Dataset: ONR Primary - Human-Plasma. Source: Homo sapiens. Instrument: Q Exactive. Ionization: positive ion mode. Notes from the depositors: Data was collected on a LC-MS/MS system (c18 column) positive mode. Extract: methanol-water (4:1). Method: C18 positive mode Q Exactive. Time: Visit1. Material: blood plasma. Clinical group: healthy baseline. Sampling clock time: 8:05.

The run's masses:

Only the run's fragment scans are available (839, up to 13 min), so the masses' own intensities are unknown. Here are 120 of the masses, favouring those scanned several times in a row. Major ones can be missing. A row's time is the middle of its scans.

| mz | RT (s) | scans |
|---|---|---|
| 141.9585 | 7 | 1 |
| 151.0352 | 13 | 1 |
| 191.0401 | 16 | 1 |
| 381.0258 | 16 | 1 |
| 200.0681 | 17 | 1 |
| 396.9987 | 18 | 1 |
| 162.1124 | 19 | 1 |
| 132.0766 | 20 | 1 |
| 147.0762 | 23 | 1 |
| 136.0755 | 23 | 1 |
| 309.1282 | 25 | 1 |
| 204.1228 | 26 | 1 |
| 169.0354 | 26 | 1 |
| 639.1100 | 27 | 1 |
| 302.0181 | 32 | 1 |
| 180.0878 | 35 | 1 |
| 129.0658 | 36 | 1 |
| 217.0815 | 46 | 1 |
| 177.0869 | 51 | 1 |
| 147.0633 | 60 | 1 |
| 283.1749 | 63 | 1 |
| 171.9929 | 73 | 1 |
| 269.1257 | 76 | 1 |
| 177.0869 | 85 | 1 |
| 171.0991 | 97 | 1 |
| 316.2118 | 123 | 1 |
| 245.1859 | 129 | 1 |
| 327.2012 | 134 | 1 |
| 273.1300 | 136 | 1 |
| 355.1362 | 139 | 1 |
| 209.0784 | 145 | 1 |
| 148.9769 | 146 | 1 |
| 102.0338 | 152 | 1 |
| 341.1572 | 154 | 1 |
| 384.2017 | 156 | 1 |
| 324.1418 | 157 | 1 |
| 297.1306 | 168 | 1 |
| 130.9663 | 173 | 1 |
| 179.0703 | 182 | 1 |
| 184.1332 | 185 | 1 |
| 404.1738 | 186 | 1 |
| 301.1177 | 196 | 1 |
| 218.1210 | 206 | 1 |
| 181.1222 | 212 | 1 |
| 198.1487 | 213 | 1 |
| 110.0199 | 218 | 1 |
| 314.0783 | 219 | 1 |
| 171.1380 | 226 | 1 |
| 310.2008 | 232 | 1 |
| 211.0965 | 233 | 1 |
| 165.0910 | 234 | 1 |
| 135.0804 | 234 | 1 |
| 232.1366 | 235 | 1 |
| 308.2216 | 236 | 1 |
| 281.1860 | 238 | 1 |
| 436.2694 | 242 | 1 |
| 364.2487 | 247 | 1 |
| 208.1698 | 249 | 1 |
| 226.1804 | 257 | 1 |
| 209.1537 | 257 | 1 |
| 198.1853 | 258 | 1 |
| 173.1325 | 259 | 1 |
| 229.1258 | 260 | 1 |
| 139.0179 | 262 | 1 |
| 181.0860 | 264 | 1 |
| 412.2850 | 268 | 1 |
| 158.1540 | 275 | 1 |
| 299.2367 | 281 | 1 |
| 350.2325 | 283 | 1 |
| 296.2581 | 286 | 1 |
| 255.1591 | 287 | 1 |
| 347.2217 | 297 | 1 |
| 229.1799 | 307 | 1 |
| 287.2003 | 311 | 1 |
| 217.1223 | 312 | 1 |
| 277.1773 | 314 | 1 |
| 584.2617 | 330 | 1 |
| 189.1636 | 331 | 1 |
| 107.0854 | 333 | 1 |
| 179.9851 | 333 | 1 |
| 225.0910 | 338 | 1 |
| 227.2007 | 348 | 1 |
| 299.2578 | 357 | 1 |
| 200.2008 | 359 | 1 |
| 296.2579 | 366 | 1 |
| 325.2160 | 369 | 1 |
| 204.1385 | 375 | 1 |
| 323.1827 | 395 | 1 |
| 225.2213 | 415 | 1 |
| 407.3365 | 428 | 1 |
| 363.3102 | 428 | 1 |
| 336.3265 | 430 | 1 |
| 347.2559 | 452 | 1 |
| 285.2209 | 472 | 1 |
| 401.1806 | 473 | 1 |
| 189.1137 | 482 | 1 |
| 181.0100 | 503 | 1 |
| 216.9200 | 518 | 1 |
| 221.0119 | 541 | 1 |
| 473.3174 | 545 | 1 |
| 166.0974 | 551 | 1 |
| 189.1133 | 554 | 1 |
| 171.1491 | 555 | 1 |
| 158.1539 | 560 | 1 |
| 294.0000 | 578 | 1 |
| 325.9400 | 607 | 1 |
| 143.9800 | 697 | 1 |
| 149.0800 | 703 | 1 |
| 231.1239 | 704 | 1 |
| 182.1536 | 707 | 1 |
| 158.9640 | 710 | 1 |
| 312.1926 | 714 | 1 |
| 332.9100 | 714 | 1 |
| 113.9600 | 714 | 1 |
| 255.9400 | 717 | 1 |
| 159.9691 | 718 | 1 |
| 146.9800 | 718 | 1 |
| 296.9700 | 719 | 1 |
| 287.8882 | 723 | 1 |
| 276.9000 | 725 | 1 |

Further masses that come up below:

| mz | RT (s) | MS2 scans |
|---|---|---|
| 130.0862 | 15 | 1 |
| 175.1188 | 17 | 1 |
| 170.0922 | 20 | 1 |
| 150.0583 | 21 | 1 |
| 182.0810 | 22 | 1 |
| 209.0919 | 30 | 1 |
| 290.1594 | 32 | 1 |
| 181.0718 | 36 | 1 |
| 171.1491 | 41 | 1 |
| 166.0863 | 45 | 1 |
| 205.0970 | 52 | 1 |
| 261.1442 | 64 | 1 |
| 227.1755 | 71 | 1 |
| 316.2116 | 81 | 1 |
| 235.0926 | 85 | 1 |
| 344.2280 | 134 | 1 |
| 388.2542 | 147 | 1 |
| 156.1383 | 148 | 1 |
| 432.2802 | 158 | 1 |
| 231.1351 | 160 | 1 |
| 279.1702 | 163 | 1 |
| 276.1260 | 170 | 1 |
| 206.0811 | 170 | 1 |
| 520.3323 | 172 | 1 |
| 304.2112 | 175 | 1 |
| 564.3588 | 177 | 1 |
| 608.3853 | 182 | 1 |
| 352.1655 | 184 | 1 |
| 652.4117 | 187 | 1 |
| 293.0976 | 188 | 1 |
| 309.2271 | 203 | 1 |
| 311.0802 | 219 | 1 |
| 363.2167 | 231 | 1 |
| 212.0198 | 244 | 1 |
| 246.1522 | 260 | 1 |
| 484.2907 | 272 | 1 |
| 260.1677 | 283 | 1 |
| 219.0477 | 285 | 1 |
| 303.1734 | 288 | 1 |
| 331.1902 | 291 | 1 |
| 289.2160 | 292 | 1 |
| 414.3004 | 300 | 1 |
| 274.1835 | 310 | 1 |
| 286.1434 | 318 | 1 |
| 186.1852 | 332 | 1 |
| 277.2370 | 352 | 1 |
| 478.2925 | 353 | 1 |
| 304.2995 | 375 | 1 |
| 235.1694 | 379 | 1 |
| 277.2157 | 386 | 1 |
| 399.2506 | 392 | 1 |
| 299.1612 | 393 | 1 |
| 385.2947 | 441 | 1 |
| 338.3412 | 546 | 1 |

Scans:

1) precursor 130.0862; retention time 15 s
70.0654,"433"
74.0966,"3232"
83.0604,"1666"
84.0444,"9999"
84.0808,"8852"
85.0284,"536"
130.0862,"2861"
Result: Tentatively Pipecolic acid, O=C(O)C1CCCCN1 (C6H11NO2, [M+H]+). Confidence 0.68. Class: Carboxylic acids and derivatives.
Fragment ions: 130.0862: C6H12NO2+ precursor; 85.0284: C4H5O2+ (C2H7N lost); 84.0808: C5H10N+ (CH2O2 lost); 84.0444: C4H6NO+ (C2H6O lost); 74.0966: C4H12N+ (C2O2 lost); 70.0654: C4H8N+ (C2H4O2 lost)
Ranked candidates for C6H11NO2 [M+H]+: Pipecolic acid, O=C(O)C1CCCCN1 68%; none of these 32%

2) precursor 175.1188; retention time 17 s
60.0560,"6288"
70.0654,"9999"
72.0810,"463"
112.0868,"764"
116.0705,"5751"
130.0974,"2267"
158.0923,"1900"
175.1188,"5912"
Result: Arginine, C6H14N4O2, [M+H]+, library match (level 2). SMILES N=C(N)NCCCC(N)C(=O)O.
Fragment ions: 175.1188: C6H15N4O2+ precursor; 158.0923: C6H12N3O2+ (NH3 lost); 130.0974: C5H12N3O+ (CH3NO lost); 116.0705: C5H10NO2+ (CH5N3 lost); 112.0868: C5H10N3+ (CH5NO2 lost); 72.0810: C4H10N+; 70.0654: C4H8N+

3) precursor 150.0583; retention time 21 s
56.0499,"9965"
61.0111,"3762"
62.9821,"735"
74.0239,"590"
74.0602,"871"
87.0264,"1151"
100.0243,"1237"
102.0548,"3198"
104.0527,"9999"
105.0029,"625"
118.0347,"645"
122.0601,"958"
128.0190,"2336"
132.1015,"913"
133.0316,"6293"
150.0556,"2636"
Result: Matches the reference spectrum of Methionine. Formula C5H11NO2S, ion [M+H]+, structure CSCCC(N)C(=O)O.
Fragment ions: 133.0316: C5H9O2S+ (NH3 lost); 104.0527: C4H10NS+ (CH2O2 lost); 102.0548: C4H8NO2+ (CH4S lost); 87.0264: C4H7S+ (CH5NO2 lost); 74.0602: C3H8NO+ (C2H4OS lost); 74.0239: C2H4NO2+ (C3H8S lost); 61.0111: C2H5S+ (C3H7NO2 lost); 56.0499: C3H6N+ (C2H6O2S lost)

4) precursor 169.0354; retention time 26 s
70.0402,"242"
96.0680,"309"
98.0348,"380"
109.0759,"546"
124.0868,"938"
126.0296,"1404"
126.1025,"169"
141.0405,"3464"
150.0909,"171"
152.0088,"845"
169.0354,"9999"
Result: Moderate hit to Uric acid, c1(=O)[nH]c(=O)c2[nH]c(=O)[nH]c2[nH]1; C5H4N4O3 as [M+H]+. The formula is firmer than the structure.
Fragment ions: 169.0354: C5H5N4O3+ precursor; 141.0405: C4H5N4O2+ (CO lost); 126.0296: C4H4N3O2+ (HNCO lost); 98.0348: C3H4N3O+ (C2HNO2 lost)

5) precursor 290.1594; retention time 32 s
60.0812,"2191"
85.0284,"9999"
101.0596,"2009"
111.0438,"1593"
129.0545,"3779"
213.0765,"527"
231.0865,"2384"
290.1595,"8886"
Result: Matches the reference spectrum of CAR 6:1;O2: C13H23NO6, ion [M+H]+.
Fragment ions: 290.1595: C13H24NO6+ precursor; 231.0865: C10H15O6+ (C3H9N lost); 213.0765: C10H13O5+; 129.0545: C6H9O3+; 111.0438: C6H7O2+; 101.0596: C5H9O2+; 85.0284: C4H5O2+; 60.0812: C3H10N+

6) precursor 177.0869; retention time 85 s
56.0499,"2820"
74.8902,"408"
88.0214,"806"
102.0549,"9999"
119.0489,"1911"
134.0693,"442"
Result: Likely Ethylenediaminediacetic acid, O=C(O)CNCCNCC(=O)O (C6H12N2O4, [M+H]+). Confidence 0.70.
Fragment ions: 102.0549: C4H8NO2+ (C2H5NO2 lost); 56.0499: C3H6N+
Ranked candidates for C6H12N2O4 [M+H]+: Ethylenediaminediacetic acid, O=C(O)CNCCNCC(=O)O 70%; 2-[2-aminoethyl(carboxymethyl)amino]acetic acid, NCCN(CC(=O)O)CC(=O)O 11%; none of these 19%

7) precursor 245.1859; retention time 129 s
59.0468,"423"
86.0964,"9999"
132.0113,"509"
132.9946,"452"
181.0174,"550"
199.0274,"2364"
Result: Tentatively Leucylleucine, CC(C)CC(N)C(=O)NC(CC(C)C)C(=O)O or a related isomer (C12H24N2O3, [M+H]+). Confidence 0.51.
Fragment ions: 86.0964: C5H12N+
Ranked candidates for C12H24N2O3 [M+H]+: Leucylleucine, CC(C)CC(N)C(=O)NC(CC(C)C)C(=O)O 22%; H-Leu-Ile-OH, CCC(C)C(NC(=O)C(N)CC(C)C)C(=O)O 7%; Isoleucylisoleucine, CCC(C)C(N)C(=O)NC(C(=O)O)C(C)CC 5%; H-Ile-Leu-OH, CCC(C)C(N)C(=O)NC(CC(C)C)C(=O)O 4%; none of these 62%

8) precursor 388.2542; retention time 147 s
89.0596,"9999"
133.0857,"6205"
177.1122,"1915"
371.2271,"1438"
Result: [M+NH4]+ of C16H34O9: Octaethylene glycol, OCCOCCOCCOCCOCCOCCOCCOCCO. Confidence 0.90. Class: Organooxygen compounds.
Fragment ions: 371.2271: C16H35O9+ (NH3 lost); 177.1122: C8H17O4+; 133.0857: C6H13O3+; 89.0596: C4H9O2+
Ranked candidates for C16H34O9 [M+NH4]+: Octaethylene glycol, OCCOCCOCCOCCOCCOCCOCCOCCO 90%; none of these 10%

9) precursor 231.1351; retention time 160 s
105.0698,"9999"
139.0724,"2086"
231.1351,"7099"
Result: Tentatively 2-N-[(2-methylphenyl)methyl]-1,3,5-triazine-2,4,6-triamine, Cc1ccccc1CNc1nc(N)nc(N)n1 (C11H14N6, [M+H]+). Confidence 0.51.
Ranked candidates for C11H14N6 [M+H]+: 2-N-[(2-methylphenyl)methyl]-1,3,5-triazine-2,4,6-triamine, Cc1ccccc1CNc1nc(N)nc(N)n1 51%; 2-N-[(4-methylphenyl)methyl]-1,3,5-triazine-2,4,6-triamine, Cc1ccc(CNc2nc(N)nc(N)n2)cc1 4%; none of these 45%

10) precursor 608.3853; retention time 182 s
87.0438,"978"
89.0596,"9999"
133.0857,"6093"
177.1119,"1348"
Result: [M+NH4]+ of C26H54O14: HO-PEG13-OH, OCCOCCOCCOCCOCCOCCOCCOCCOCCOCCOCCOCCOCCO. Confidence 0.97. Class: Organooxygen compounds.
Fragment ions: 177.1119: C8H17O4+; 133.0857: C6H13O3+; 89.0596: C4H9O2+; 87.0438: C4H7O2+
Ranked candidates for C26H54O14 [M+NH4]+: HO-PEG13-OH, OCCOCCOCCOCCOCCOCCOCCOCCOCCOCCOCCOCCOCCO 97%; none of these 3%

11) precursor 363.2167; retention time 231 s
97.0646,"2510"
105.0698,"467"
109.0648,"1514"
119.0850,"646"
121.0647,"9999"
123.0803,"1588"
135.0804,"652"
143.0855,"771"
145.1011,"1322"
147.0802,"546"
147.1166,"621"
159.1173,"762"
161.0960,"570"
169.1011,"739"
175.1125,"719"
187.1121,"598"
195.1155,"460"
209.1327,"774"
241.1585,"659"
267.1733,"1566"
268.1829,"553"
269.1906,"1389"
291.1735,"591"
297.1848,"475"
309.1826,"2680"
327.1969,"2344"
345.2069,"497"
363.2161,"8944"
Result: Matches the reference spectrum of Hydrocortisone. Formula C21H30O5, ion [M+H]+, structure CC12CCC(=O)C=C1CCC1C2C(O)CC2(C)C1CCC2(O)C(=O)CO.
Fragment ions: 363.2161: C21H31O5+ precursor; 345.2069: C21H29O4+ (H2O lost); 297.1848: C20H25O2+; 291.1735: C21H23O+; 269.1906: C19H25O+ (C2H6O4 lost); 267.1733: C19H23O+; 241.1585: C17H21O+; 187.1121: C13H15O+; 175.1125: C12H15O+; 169.1011: C13H13+; 161.0960: C11H13O+; 159.1173: C12H15+; 147.1166: C11H15+; 147.0802: C10H11O+; 145.1011: C11H13+; 143.0855: C11H11+; 135.0804: C9H11O+; 123.0803: C8H11O+; 121.0647: C8H9O+; 119.0850: C9H11+; 109.0648: C7H9O+; 105.0698: C8H9+; 97.0646: C6H9O+

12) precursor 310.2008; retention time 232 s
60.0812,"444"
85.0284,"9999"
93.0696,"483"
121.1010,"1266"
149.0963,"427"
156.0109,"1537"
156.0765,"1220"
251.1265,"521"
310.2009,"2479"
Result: Lipid: CAR 10:3 (C17H27NO4, [M+H]+). Double-bond position and branching are not determined.
Fragment ions: 310.2009: C17H28NO4+ precursor; 149.0963: C10H13O+; 121.1010: C9H13+; 93.0696: C7H9+; 85.0284: C4H5O2+; 60.0812: C3H10N+

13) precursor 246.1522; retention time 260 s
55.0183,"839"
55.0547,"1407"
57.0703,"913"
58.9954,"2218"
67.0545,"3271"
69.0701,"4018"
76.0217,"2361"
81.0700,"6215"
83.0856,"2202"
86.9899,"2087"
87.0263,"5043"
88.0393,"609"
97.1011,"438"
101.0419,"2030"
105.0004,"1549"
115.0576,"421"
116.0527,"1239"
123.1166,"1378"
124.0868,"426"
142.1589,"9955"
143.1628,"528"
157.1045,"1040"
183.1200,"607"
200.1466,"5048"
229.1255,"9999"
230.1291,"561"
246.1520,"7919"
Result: Likely 2-octyl-1,3-thiazolidine-4-carboxylic acid, CCCCCCCCC1NC(C(=O)O)CS1 (C12H23NO2S, [M+H]+). Confidence 0.70. Class: Carboxylic acids and derivatives.
Fragment ions: 246.1520: C12H24NO2S+ precursor; 229.1255: C12H21O2S+ (NH3 lost); 200.1466: C11H22NS+ (CH2O2 lost); 183.1200: C11H19S+ (CH5NO2 lost); 157.1045: C9H17S+ (C3H7NO2 lost); 142.1589: C9H20N+; 123.1166: C9H15+; 116.0527: C5H10NS+; 115.0576: C6H11S+; 105.0004: C3H5O2S+; 101.0419: C5H9S+; 97.1011: C7H13+; 88.0393: C3H6NO2+; 87.0263: C4H7S+; 86.9899: C3H3OS+; 83.0856: C6H11+; 81.0700: C6H9+; 76.0217: C2H6NS+; 69.0701: C5H9+; 67.0545: C5H7+; 58.9954: C2H3S+; 57.0703: C4H9+; 55.0547: C4H7+; 55.0183: C3H3O+
Ranked candidates for C12H23NO2S [M+H]+: 2-octyl-1,3-thiazolidine-4-carboxylic acid, CCCCCCCCC1NC(C(=O)O)CS1 70%; none of these 30%

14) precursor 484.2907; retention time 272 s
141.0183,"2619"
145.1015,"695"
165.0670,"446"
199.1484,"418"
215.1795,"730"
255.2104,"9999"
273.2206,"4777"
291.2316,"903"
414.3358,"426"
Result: [M+NH4]+ of C25H38O8; probably Androsterone glucuronide, CC12CCC3C(CCC4CC(OC5OC(C(=O)O)C(O)C(O)C5O)CCC43C)C1CCC2=O or a near isomer. Confidence 0.73. Class: Steroids and steroid derivatives.
Fragment ions: 291.2316: C19H31O2+; 273.2206: C19H29O+; 255.2104: C19H27+; 215.1795: C16H23+; 199.1484: C15H19+; 145.1015: C11H13+; 141.0183: C6H5O4+

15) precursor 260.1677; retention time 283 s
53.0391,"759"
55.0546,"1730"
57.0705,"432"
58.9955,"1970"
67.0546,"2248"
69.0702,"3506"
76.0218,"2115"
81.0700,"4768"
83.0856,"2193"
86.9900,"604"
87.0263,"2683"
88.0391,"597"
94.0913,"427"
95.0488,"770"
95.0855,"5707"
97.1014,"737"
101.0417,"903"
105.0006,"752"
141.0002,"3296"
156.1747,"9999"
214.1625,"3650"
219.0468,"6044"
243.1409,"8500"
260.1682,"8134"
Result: Tentatively 2-nonyl-1,3-thiazolidine-4-carboxylic acid, CCCCCCCCCC1NC(C(=O)O)CS1 (C13H25NO2S, [M+H]+). Confidence 0.56. Class: Carboxylic acids and derivatives.
Fragment ions: 260.1682: C13H26NO2S+ precursor; 243.1409: C13H23O2S+ (NH3 lost); 214.1625: C12H24NS+ (CH2O2 lost); 156.1747: C10H22N+; 105.0006: C3H5O2S+; 101.0417: C5H9S+; 97.1014: C7H13+; 95.0855: C7H11+; 95.0488: C6H7O+; 88.0391: C3H6NO2+; 87.0263: C4H7S+; 86.9900: C3H3OS+; 83.0856: C6H11+; 81.0700: C6H9+; 76.0218: C2H6NS+; 69.0702: C5H9+; 67.0546: C5H7+; 58.9955: C2H3S+; 57.0705: C4H9+; 55.0546: C4H7+; 53.0391: C4H5+
Ranked candidates for C13H25NO2S [M+H]+: 2-nonyl-1,3-thiazolidine-4-carboxylic acid, CCCCCCCCCC1NC(C(=O)O)CS1 56%; none of these 44%

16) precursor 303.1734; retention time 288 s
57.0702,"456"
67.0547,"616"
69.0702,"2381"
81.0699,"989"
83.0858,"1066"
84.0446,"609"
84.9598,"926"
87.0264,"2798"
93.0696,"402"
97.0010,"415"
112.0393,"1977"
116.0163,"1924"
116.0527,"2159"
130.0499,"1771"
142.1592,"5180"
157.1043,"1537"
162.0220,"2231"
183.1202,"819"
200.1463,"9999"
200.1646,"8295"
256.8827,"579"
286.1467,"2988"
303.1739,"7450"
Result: [M+H]+ of C14H26N2O3S; probably 2-[(2-octyl-1,3-thiazolidine-4-carbonyl)amino]acetic acid, CCCCCCCCC1NC(C(=O)NCC(=O)O)CS1 or a near isomer. Confidence 0.72.
Fragment ions: 303.1739: C14H27N2O3S+ precursor; 286.1467: C14H24NO3S+ (NH3 lost); 200.1646: C11H22NO2+; 200.1463: C11H22NS+; 183.1202: C11H19S+; 162.0220: C5H8NO3S+; 157.1043: C9H17S+; 142.1592: C9H20N+; 130.0499: C5H8NO3+; 116.0527: C5H10NS+; 116.0163: C4H6NOS+; 112.0393: C5H6NO2+; 93.0696: C7H9+; 87.0264: C4H7S+; 84.0446: C4H6NO+; 83.0858: C6H11+; 81.0699: C6H9+; 69.0702: C5H9+; 67.0547: C5H7+; 57.0702: C4H9+

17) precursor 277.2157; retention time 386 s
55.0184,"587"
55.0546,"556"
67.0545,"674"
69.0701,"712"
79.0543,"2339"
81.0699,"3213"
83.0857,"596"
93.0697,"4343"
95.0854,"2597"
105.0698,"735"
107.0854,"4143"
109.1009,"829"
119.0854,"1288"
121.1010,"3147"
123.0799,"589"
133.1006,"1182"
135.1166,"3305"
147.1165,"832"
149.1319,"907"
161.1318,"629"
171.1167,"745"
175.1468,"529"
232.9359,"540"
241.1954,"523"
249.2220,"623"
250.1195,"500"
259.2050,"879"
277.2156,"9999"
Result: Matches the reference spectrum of FA 18:3;O: C18H30O3, ion [M+H-H2O]+.
Fragment ions: 277.2156: C18H29O2+ precursor; 259.2050: C18H27O+ (H2O lost); 241.1954: C18H25+ (2 H2O lost); 161.1318: C12H17+; 149.1319: C11H17+; 147.1165: C11H15+; 135.1166: C10H15+; 133.1006: C10H13+; 121.1010: C9H13+; 119.0854: C9H11+; 109.1009: C8H13+; 107.0854: C8H11+; 105.0698: C8H9+; 95.0854: C7H11+; 93.0697: C7H9+; 83.0857: C6H11+; 81.0699: C6H9+; 79.0543: C6H7+; 69.0701: C5H9+; 67.0545: C5H7+; 55.0546: C4H7+

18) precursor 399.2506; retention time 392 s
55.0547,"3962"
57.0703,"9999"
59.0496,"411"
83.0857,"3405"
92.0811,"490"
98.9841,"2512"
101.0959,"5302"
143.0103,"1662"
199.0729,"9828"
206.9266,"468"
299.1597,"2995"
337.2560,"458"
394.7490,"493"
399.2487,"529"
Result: [M+H]+ of C18H39O7P: Tri(butoxyethyl)phosphate, CCCCOCCOP(=O)(OCCOCCCC)OCCOCCCC. Confidence 0.97.
Fragment ions: 399.2487: C18H40O7P+ precursor; 199.0729: C6H16O5P+; 143.0103: C2H8O5P+; 101.0959: C6H13O+; 98.9841: H4O4P+; 83.0857: C6H11+; 59.0496: C3H7O+; 57.0703: C4H9+; 55.0547: C4H7+
Ranked candidates for C18H39O7P [M+H]+: Tri(butoxyethyl)phosphate, CCCCOCCOP(=O)(OCCOCCCC)OCCOCCCC 97%; none of these 3%

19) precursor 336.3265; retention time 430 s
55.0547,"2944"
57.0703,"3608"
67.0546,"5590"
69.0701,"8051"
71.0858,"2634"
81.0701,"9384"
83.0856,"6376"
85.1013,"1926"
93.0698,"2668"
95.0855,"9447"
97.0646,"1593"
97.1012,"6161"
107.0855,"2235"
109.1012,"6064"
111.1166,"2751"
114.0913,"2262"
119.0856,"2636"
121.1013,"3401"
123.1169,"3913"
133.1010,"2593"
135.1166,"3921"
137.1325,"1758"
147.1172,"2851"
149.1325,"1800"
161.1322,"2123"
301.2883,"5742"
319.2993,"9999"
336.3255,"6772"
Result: A weak lead: FA 22:2 amide, C22H41NO, [M+H]+. Confidence 0.92.
Fragment ions: 336.3255: C22H42NO+ precursor; 319.2993: C22H39O+ (NH3 lost); 301.2883: C22H37+ (H2O + NH3 lost); 161.1322: C12H17+; 149.1325: C11H17+; 147.1172: C11H15+; 137.1325: C10H17+; 135.1166: C10H15+; 133.1010: C10H13+; 123.1169: C9H15+; 121.1013: C9H13+; 119.0856: C9H11+; 114.0913: C6H12NO+; 111.1166: C8H15+; 109.1012: C8H13+; 107.0855: C8H11+; 97.1012: C7H13+; 97.0646: C6H9O+; 95.0855: C7H11+; 93.0698: C7H9+; 85.1013: C6H13+; 83.0856: C6H11+; 81.0701: C6H9+; 71.0858: C5H11+; 69.0701: C5H9+; 67.0546: C5H7+; 57.0703: C4H9+; 55.0547: C4H7+

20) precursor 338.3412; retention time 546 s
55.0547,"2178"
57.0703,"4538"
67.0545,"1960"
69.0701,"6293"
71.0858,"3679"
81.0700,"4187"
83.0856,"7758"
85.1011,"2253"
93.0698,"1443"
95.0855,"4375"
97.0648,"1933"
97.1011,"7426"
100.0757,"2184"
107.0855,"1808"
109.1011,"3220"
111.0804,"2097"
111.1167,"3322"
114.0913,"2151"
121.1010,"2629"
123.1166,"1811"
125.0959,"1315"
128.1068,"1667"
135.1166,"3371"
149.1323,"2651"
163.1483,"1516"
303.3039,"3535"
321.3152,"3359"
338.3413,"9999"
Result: C22H43NO, seen as [M+H]+: FA 22:1 amide.
Fragment ions: 338.3413: C22H44NO+ precursor; 321.3152: C22H41O+ (NH3 lost); 303.3039: C22H39+ (H2O + NH3 lost); 163.1483: C12H19+; 149.1323: C11H17+; 135.1166: C10H15+; 128.1068: C7H14NO+; 125.0959: C8H13O+; 123.1166: C9H15+; 121.1010: C9H13+; 114.0913: C6H12NO+; 111.1167: C8H15+; 111.0804: C7H11O+; 109.1011: C8H13+; 107.0855: C8H11+; 100.0757: C5H10NO+; 97.1011: C7H13+; 97.0648: C6H9O+; 95.0855: C7H11+; 93.0698: C7H9+; 85.1011: C6H13+; 83.0856: C6H11+; 81.0700: C6H9+; 71.0858: C5H11+; 69.0701: C5H9+; 67.0545: C5H7+; 57.0703: C4H9+; 55.0547: C4H7+

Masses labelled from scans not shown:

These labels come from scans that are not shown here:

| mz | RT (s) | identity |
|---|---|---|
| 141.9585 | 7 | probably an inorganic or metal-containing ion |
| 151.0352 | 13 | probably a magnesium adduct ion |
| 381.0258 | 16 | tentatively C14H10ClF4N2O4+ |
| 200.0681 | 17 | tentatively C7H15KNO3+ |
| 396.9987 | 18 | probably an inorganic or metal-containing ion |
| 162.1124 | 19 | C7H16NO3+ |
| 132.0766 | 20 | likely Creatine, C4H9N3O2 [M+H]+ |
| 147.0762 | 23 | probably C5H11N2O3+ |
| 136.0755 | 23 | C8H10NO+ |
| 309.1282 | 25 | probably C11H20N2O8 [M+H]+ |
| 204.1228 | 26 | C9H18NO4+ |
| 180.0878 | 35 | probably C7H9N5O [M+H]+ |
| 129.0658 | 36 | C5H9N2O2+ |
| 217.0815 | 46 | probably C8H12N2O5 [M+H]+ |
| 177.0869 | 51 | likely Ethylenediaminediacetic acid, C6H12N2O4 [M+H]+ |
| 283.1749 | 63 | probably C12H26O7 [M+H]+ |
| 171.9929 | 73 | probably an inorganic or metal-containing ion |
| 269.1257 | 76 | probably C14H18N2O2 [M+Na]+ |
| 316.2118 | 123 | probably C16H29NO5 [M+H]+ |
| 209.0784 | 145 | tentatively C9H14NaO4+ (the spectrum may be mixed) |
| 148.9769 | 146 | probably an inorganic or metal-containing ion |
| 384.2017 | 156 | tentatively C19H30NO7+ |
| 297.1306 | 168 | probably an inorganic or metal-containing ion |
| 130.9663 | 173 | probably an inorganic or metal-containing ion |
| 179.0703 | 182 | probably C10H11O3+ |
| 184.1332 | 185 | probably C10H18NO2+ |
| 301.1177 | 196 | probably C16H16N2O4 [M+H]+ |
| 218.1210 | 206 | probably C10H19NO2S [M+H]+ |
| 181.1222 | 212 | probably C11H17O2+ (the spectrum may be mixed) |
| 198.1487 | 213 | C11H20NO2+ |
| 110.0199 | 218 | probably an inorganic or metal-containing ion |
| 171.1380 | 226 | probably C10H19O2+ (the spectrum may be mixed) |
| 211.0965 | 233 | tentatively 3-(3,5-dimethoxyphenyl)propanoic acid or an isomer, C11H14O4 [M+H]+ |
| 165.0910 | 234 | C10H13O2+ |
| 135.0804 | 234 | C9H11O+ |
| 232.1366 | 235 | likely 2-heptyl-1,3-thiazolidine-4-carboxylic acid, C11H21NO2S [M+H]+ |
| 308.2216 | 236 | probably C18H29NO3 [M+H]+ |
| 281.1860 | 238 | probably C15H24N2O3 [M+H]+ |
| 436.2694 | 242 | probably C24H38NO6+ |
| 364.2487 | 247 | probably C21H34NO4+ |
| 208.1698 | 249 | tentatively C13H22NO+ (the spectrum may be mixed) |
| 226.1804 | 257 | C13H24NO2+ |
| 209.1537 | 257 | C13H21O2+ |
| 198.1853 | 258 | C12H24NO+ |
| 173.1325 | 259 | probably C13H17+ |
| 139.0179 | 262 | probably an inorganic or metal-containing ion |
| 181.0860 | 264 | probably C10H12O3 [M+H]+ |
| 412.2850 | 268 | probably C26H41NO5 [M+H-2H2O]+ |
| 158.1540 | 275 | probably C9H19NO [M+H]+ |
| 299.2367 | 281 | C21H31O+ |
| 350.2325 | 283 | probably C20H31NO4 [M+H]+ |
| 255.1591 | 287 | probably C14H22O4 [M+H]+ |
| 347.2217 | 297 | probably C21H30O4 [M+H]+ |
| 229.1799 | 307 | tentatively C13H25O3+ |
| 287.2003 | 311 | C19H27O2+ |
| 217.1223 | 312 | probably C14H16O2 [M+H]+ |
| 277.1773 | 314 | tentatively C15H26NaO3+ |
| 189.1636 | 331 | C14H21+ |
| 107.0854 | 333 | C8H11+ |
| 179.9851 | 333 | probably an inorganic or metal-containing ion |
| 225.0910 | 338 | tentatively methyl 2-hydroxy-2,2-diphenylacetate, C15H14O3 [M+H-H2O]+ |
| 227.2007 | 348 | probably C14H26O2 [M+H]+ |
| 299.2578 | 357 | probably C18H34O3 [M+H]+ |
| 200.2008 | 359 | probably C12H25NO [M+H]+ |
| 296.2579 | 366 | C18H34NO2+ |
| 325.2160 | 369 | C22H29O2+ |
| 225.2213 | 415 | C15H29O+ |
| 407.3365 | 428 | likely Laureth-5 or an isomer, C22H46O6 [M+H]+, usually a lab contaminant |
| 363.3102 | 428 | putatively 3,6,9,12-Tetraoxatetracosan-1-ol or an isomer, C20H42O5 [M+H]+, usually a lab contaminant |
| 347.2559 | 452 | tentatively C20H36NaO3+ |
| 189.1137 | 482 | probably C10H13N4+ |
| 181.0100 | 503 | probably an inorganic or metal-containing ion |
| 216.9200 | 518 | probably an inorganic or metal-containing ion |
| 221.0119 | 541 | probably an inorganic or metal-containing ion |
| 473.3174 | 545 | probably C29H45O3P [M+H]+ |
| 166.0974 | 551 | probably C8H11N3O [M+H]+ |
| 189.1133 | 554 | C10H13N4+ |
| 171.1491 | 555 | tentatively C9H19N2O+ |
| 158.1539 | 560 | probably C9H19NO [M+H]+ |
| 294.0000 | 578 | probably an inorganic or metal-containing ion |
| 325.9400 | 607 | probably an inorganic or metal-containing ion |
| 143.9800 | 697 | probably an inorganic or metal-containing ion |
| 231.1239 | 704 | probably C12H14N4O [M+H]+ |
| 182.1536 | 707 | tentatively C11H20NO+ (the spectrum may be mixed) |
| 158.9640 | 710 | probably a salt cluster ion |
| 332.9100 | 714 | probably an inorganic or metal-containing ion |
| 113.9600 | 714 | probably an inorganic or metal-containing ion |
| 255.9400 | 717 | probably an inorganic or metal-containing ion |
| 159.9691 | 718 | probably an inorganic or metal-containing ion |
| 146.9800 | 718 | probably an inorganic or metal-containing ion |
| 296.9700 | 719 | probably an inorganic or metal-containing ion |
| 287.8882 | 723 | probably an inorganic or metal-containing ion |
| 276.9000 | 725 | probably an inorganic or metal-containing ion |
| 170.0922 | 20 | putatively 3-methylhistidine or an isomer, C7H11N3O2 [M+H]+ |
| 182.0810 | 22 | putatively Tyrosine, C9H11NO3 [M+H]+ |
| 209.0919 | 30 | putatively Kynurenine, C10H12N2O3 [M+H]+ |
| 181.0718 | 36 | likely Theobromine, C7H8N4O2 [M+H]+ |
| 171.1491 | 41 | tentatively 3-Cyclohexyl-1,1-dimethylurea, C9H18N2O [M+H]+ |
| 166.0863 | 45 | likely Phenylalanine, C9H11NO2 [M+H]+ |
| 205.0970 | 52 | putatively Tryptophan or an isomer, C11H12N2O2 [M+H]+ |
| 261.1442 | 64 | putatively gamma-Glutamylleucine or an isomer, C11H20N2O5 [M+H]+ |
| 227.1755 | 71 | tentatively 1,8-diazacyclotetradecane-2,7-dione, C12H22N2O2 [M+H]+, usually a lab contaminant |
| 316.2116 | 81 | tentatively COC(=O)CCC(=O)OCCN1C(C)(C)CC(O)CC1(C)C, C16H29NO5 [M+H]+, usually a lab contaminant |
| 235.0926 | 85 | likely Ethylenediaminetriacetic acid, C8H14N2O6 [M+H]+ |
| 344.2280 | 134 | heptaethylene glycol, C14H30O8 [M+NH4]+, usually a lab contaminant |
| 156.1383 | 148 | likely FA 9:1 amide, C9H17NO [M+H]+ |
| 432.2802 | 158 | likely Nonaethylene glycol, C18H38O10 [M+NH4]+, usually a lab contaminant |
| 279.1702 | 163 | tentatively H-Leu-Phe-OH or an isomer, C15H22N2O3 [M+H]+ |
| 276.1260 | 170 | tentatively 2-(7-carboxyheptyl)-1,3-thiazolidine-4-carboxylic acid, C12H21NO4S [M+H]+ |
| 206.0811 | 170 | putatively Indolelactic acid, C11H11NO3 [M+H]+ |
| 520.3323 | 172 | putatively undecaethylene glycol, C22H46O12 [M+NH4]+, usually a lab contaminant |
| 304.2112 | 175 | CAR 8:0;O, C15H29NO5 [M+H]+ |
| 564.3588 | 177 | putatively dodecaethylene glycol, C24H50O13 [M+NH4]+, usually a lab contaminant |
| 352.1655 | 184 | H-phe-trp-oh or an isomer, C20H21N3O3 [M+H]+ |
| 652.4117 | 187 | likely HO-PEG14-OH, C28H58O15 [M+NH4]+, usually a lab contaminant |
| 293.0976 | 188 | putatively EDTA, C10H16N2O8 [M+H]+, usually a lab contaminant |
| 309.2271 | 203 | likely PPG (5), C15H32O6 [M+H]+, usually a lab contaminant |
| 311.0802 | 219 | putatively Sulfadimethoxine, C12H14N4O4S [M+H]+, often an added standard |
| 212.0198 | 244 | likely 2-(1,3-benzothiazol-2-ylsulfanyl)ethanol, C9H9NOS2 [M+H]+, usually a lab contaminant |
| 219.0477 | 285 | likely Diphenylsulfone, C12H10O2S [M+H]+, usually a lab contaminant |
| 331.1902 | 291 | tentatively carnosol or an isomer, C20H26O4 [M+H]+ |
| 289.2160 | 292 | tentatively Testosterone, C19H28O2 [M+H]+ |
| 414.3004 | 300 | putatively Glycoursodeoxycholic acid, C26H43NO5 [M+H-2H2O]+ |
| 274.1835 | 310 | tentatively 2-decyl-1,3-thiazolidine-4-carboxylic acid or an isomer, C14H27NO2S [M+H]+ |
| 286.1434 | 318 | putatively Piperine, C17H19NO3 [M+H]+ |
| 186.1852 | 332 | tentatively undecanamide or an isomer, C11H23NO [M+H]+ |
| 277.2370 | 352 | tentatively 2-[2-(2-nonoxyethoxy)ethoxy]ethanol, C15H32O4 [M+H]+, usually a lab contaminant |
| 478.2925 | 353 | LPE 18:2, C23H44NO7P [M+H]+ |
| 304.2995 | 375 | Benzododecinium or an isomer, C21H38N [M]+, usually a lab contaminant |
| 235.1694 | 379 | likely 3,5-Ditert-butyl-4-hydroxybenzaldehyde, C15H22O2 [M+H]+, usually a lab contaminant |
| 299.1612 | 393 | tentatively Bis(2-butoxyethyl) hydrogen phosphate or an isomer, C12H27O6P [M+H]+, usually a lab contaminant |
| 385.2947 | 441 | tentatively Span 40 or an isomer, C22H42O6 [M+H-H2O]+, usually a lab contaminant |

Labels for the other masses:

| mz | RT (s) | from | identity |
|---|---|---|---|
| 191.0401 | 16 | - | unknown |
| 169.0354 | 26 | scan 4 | tentatively Uric acid or an isomer, C5H4N4O3 [M+H]+ |
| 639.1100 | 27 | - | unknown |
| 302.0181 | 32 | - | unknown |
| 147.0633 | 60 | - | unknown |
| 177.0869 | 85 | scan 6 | likely Ethylenediaminediacetic acid, C6H12N2O4 [M+H]+ |
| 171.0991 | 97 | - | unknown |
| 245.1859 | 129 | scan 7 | tentatively Leucylleucine or an isomer, C12H24N2O3 [M+H]+ |
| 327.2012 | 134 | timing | probably [M+H]+ of the molecule that gives 344.2280 (heptaethylene glycol), usually a lab contaminant |
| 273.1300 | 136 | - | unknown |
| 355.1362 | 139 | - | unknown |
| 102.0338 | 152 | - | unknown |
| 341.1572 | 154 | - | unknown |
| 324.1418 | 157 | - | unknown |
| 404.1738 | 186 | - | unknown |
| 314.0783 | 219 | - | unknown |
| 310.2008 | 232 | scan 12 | CAR 10:3, C17H27NO4 [M+H]+ |
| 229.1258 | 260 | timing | probably [M+H-NH3]+ of the molecule that gives 246.1522 (likely 2-octyl-1,3-thiazolidine-4-carboxylic acid) |
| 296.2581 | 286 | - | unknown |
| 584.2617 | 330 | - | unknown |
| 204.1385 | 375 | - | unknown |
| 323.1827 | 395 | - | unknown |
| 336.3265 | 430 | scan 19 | tentatively FA 22:2 amide, C22H41NO [M+H]+, usually a lab contaminant |
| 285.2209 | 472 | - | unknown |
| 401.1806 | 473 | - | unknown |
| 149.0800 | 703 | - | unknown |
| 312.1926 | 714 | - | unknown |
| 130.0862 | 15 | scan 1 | tentatively Pipecolic acid, C6H11NO2 [M+H]+ |
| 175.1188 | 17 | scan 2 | putatively Arginine, C6H14N4O2 [M+H]+ |
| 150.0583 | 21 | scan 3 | putatively Methionine, C5H11NO2S [M+H]+ |
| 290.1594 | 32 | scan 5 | putatively CAR 6:1;O2, C13H23NO6 [M+H]+ |
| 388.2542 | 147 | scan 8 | Octaethylene glycol, C16H34O9 [M+NH4]+, usually a lab contaminant |
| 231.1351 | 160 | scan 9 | tentatively 2-N-[(2-methylphenyl)methyl]-1,3,5-triazine-2,4,6-triamine, C11H14N6 [M+H]+ |
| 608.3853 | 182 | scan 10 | HO-PEG13-OH, C26H54O14 [M+NH4]+, usually a lab contaminant |
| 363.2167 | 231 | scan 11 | putatively Hydrocortisone, C21H30O5 [M+H]+ |
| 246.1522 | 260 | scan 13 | likely 2-octyl-1,3-thiazolidine-4-carboxylic acid, C12H23NO2S [M+H]+ |
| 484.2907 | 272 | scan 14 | likely Androsterone glucuronide or an isomer, C25H38O8 [M+NH4]+ |
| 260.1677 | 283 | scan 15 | tentatively 2-nonyl-1,3-thiazolidine-4-carboxylic acid, C13H25NO2S [M+H]+ |
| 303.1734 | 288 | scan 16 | likely 2-[(2-octyl-1,3-thiazolidine-4-carbonyl)amino]acetic acid or an isomer, C14H26N2O3S [M+H]+ |
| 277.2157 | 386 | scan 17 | putatively FA 18:3;O, C18H30O3 [M+H-H2O]+ |
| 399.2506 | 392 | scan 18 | Tri(butoxyethyl)phosphate, C18H39O7P [M+H]+, usually a lab contaminant |
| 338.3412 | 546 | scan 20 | putatively FA 22:1 amide, C22H43NO [M+H]+, usually a lab contaminant |

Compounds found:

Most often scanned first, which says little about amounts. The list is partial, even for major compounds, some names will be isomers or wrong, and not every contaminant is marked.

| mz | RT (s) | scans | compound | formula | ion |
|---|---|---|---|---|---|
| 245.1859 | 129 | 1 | tentatively Leucylleucine or an isomer | C12H24N2O3 | [M+H]+ |
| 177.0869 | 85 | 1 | likely Ethylenediaminediacetic acid | C6H12N2O4 | [M+H]+ |
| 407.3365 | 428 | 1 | likely Laureth-5 or an isomer, usually a lab contaminant | C22H46O6 | [M+H]+ |
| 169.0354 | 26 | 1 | tentatively Uric acid or an isomer | C5H4N4O3 | [M+H]+ |
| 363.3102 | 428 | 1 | putatively 3,6,9,12-Tetraoxatetracosan-1-ol or an isomer, usually a lab contaminant | C20H42O5 | [M+H]+ |
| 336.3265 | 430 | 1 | tentatively FA 22:2 amide, usually a lab contaminant | C22H41NO | [M+H]+ |
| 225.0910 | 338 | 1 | tentatively methyl 2-hydroxy-2,2-diphenylacetate | C15H14O3 | [M+H-H2O]+ |
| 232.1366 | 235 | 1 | likely 2-heptyl-1,3-thiazolidine-4-carboxylic acid | C11H21NO2S | [M+H]+ |
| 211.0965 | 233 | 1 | tentatively 3-(3,5-dimethoxyphenyl)propanoic acid or an isomer | C11H14O4 | [M+H]+ |
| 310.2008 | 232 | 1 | CAR 10:3 | C17H27NO4 | [M+H]+ |
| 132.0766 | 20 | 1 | likely Creatine | C4H9N3O2 | [M+H]+ |
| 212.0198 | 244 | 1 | likely 2-(1,3-benzothiazol-2-ylsulfanyl)ethanol, usually a lab contaminant | C9H9NOS2 | [M+H]+ |
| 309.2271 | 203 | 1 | likely PPG (5), usually a lab contaminant | C15H32O6 | [M+H]+ |
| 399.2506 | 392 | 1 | Tri(butoxyethyl)phosphate, usually a lab contaminant | C18H39O7P | [M+H]+ |
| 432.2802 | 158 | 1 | likely Nonaethylene glycol, usually a lab contaminant | C18H38O10 | [M+NH4]+ |
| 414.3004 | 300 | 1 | putatively Glycoursodeoxycholic acid | C26H43NO5 | [M+H-2H2O]+ |
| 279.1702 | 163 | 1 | tentatively H-Leu-Phe-OH or an isomer | C15H22N2O3 | [M+H]+ |
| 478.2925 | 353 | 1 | LPE 18:2 | C23H44NO7P | [M+H]+ |
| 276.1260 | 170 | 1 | tentatively 2-(7-carboxyheptyl)-1,3-thiazolidine-4-carboxylic acid | C12H21NO4S | [M+H]+ |
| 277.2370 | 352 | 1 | tentatively 2-[2-(2-nonoxyethoxy)ethoxy]ethanol, usually a lab contaminant | C15H32O4 | [M+H]+ |
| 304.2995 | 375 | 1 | Benzododecinium or an isomer, usually a lab contaminant | C21H38N | [M]+ |
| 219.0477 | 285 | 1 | likely Diphenylsulfone, usually a lab contaminant | C12H10O2S | [M+H]+ |
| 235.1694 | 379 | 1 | likely 3,5-Ditert-butyl-4-hydroxybenzaldehyde, usually a lab contaminant | C15H22O2 | [M+H]+ |
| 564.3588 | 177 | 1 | putatively dodecaethylene glycol, usually a lab contaminant | C24H50O13 | [M+NH4]+ |
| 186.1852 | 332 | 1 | tentatively undecanamide or an isomer | C11H23NO | [M+H]+ |
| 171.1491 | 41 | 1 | tentatively 3-Cyclohexyl-1,1-dimethylurea | C9H18N2O | [M+H]+ |
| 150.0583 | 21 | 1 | putatively Methionine | C5H11NO2S | [M+H]+ |
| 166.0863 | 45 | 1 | likely Phenylalanine | C9H11NO2 | [M+H]+ |
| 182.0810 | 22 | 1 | putatively Tyrosine | C9H11NO3 | [M+H]+ |
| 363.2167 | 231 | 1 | putatively Hydrocortisone | C21H30O5 | [M+H]+ |
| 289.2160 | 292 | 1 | tentatively Testosterone | C19H28O2 | [M+H]+ |
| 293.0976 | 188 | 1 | putatively EDTA, usually a lab contaminant | C10H16N2O8 | [M+H]+ |
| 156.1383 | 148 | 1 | likely FA 9:1 amide | C9H17NO | [M+H]+ |
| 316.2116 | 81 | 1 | tentatively COC(=O)CCC(=O)OCCN1C(C)(C)CC(O)CC1(C)C, usually a lab contaminant | C16H29NO5 | [M+H]+ |
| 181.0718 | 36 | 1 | likely Theobromine | C7H8N4O2 | [M+H]+ |
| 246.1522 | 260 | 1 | likely 2-octyl-1,3-thiazolidine-4-carboxylic acid | C12H23NO2S | [M+H]+ |
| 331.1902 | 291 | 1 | tentatively carnosol or an isomer | C20H26O4 | [M+H]+ |
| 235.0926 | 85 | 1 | likely Ethylenediaminetriacetic acid | C8H14N2O6 | [M+H]+ |
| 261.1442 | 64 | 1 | putatively gamma-Glutamylleucine or an isomer | C11H20N2O5 | [M+H]+ |
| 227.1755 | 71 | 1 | tentatively 1,8-diazacyclotetradecane-2,7-dione, usually a lab contaminant | C12H22N2O2 | [M+H]+ |
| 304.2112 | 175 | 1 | CAR 8:0;O | C15H29NO5 | [M+H]+ |
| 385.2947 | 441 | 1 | tentatively Span 40 or an isomer, usually a lab contaminant | C22H42O6 | [M+H-H2O]+ |
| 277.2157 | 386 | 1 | putatively FA 18:3;O | C18H30O3 | [M+H-H2O]+ |
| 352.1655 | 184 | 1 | H-phe-trp-oh or an isomer | C20H21N3O3 | [M+H]+ |
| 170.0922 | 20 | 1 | putatively 3-methylhistidine or an isomer | C7H11N3O2 | [M+H]+ |
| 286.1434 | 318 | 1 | putatively Piperine | C17H19NO3 | [M+H]+ |
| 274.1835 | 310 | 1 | tentatively 2-decyl-1,3-thiazolidine-4-carboxylic acid or an isomer | C14H27NO2S | [M+H]+ |
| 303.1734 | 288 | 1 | likely 2-[(2-octyl-1,3-thiazolidine-4-carbonyl)amino]acetic acid or an isomer | C14H26N2O3S | [M+H]+ |
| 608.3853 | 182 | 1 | HO-PEG13-OH, usually a lab contaminant | C26H54O14 | [M+NH4]+ |
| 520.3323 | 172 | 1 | putatively undecaethylene glycol, usually a lab contaminant | C22H46O12 | [M+NH4]+ |
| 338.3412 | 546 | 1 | putatively FA 22:1 amide, usually a lab contaminant | C22H43NO | [M+H]+ |
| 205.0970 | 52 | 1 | putatively Tryptophan or an isomer | C11H12N2O2 | [M+H]+ |
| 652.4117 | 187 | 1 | likely HO-PEG14-OH, usually a lab contaminant | C28H58O15 | [M+NH4]+ |
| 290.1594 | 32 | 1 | putatively CAR 6:1;O2 | C13H23NO6 | [M+H]+ |
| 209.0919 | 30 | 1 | putatively Kynurenine | C10H12N2O3 | [M+H]+ |
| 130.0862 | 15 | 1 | tentatively Pipecolic acid | C6H11NO2 | [M+H]+ |
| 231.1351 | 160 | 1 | tentatively 2-N-[(2-methylphenyl)methyl]-1,3,5-triazine-2,4,6-triamine | C11H14N6 | [M+H]+ |
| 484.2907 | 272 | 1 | likely Androsterone glucuronide or an isomer | C25H38O8 | [M+NH4]+ |
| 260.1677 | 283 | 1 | tentatively 2-nonyl-1,3-thiazolidine-4-carboxylic acid | C13H25NO2S | [M+H]+ |
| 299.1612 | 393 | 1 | tentatively Bis(2-butoxyethyl) hydrogen phosphate or an isomer, usually a lab contaminant | C12H27O6P | [M+H]+ |
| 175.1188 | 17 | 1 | putatively Arginine | C6H14N4O2 | [M+H]+ |
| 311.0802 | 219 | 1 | putatively Sulfadimethoxine, often an added standard | C12H14N4O4S | [M+H]+ |
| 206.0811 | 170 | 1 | putatively Indolelactic acid | C11H11NO3 | [M+H]+ |
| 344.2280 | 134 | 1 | heptaethylene glycol, usually a lab contaminant | C14H30O8 | [M+NH4]+ |
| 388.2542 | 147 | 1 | Octaethylene glycol, usually a lab contaminant | C16H34O9 | [M+NH4]+ |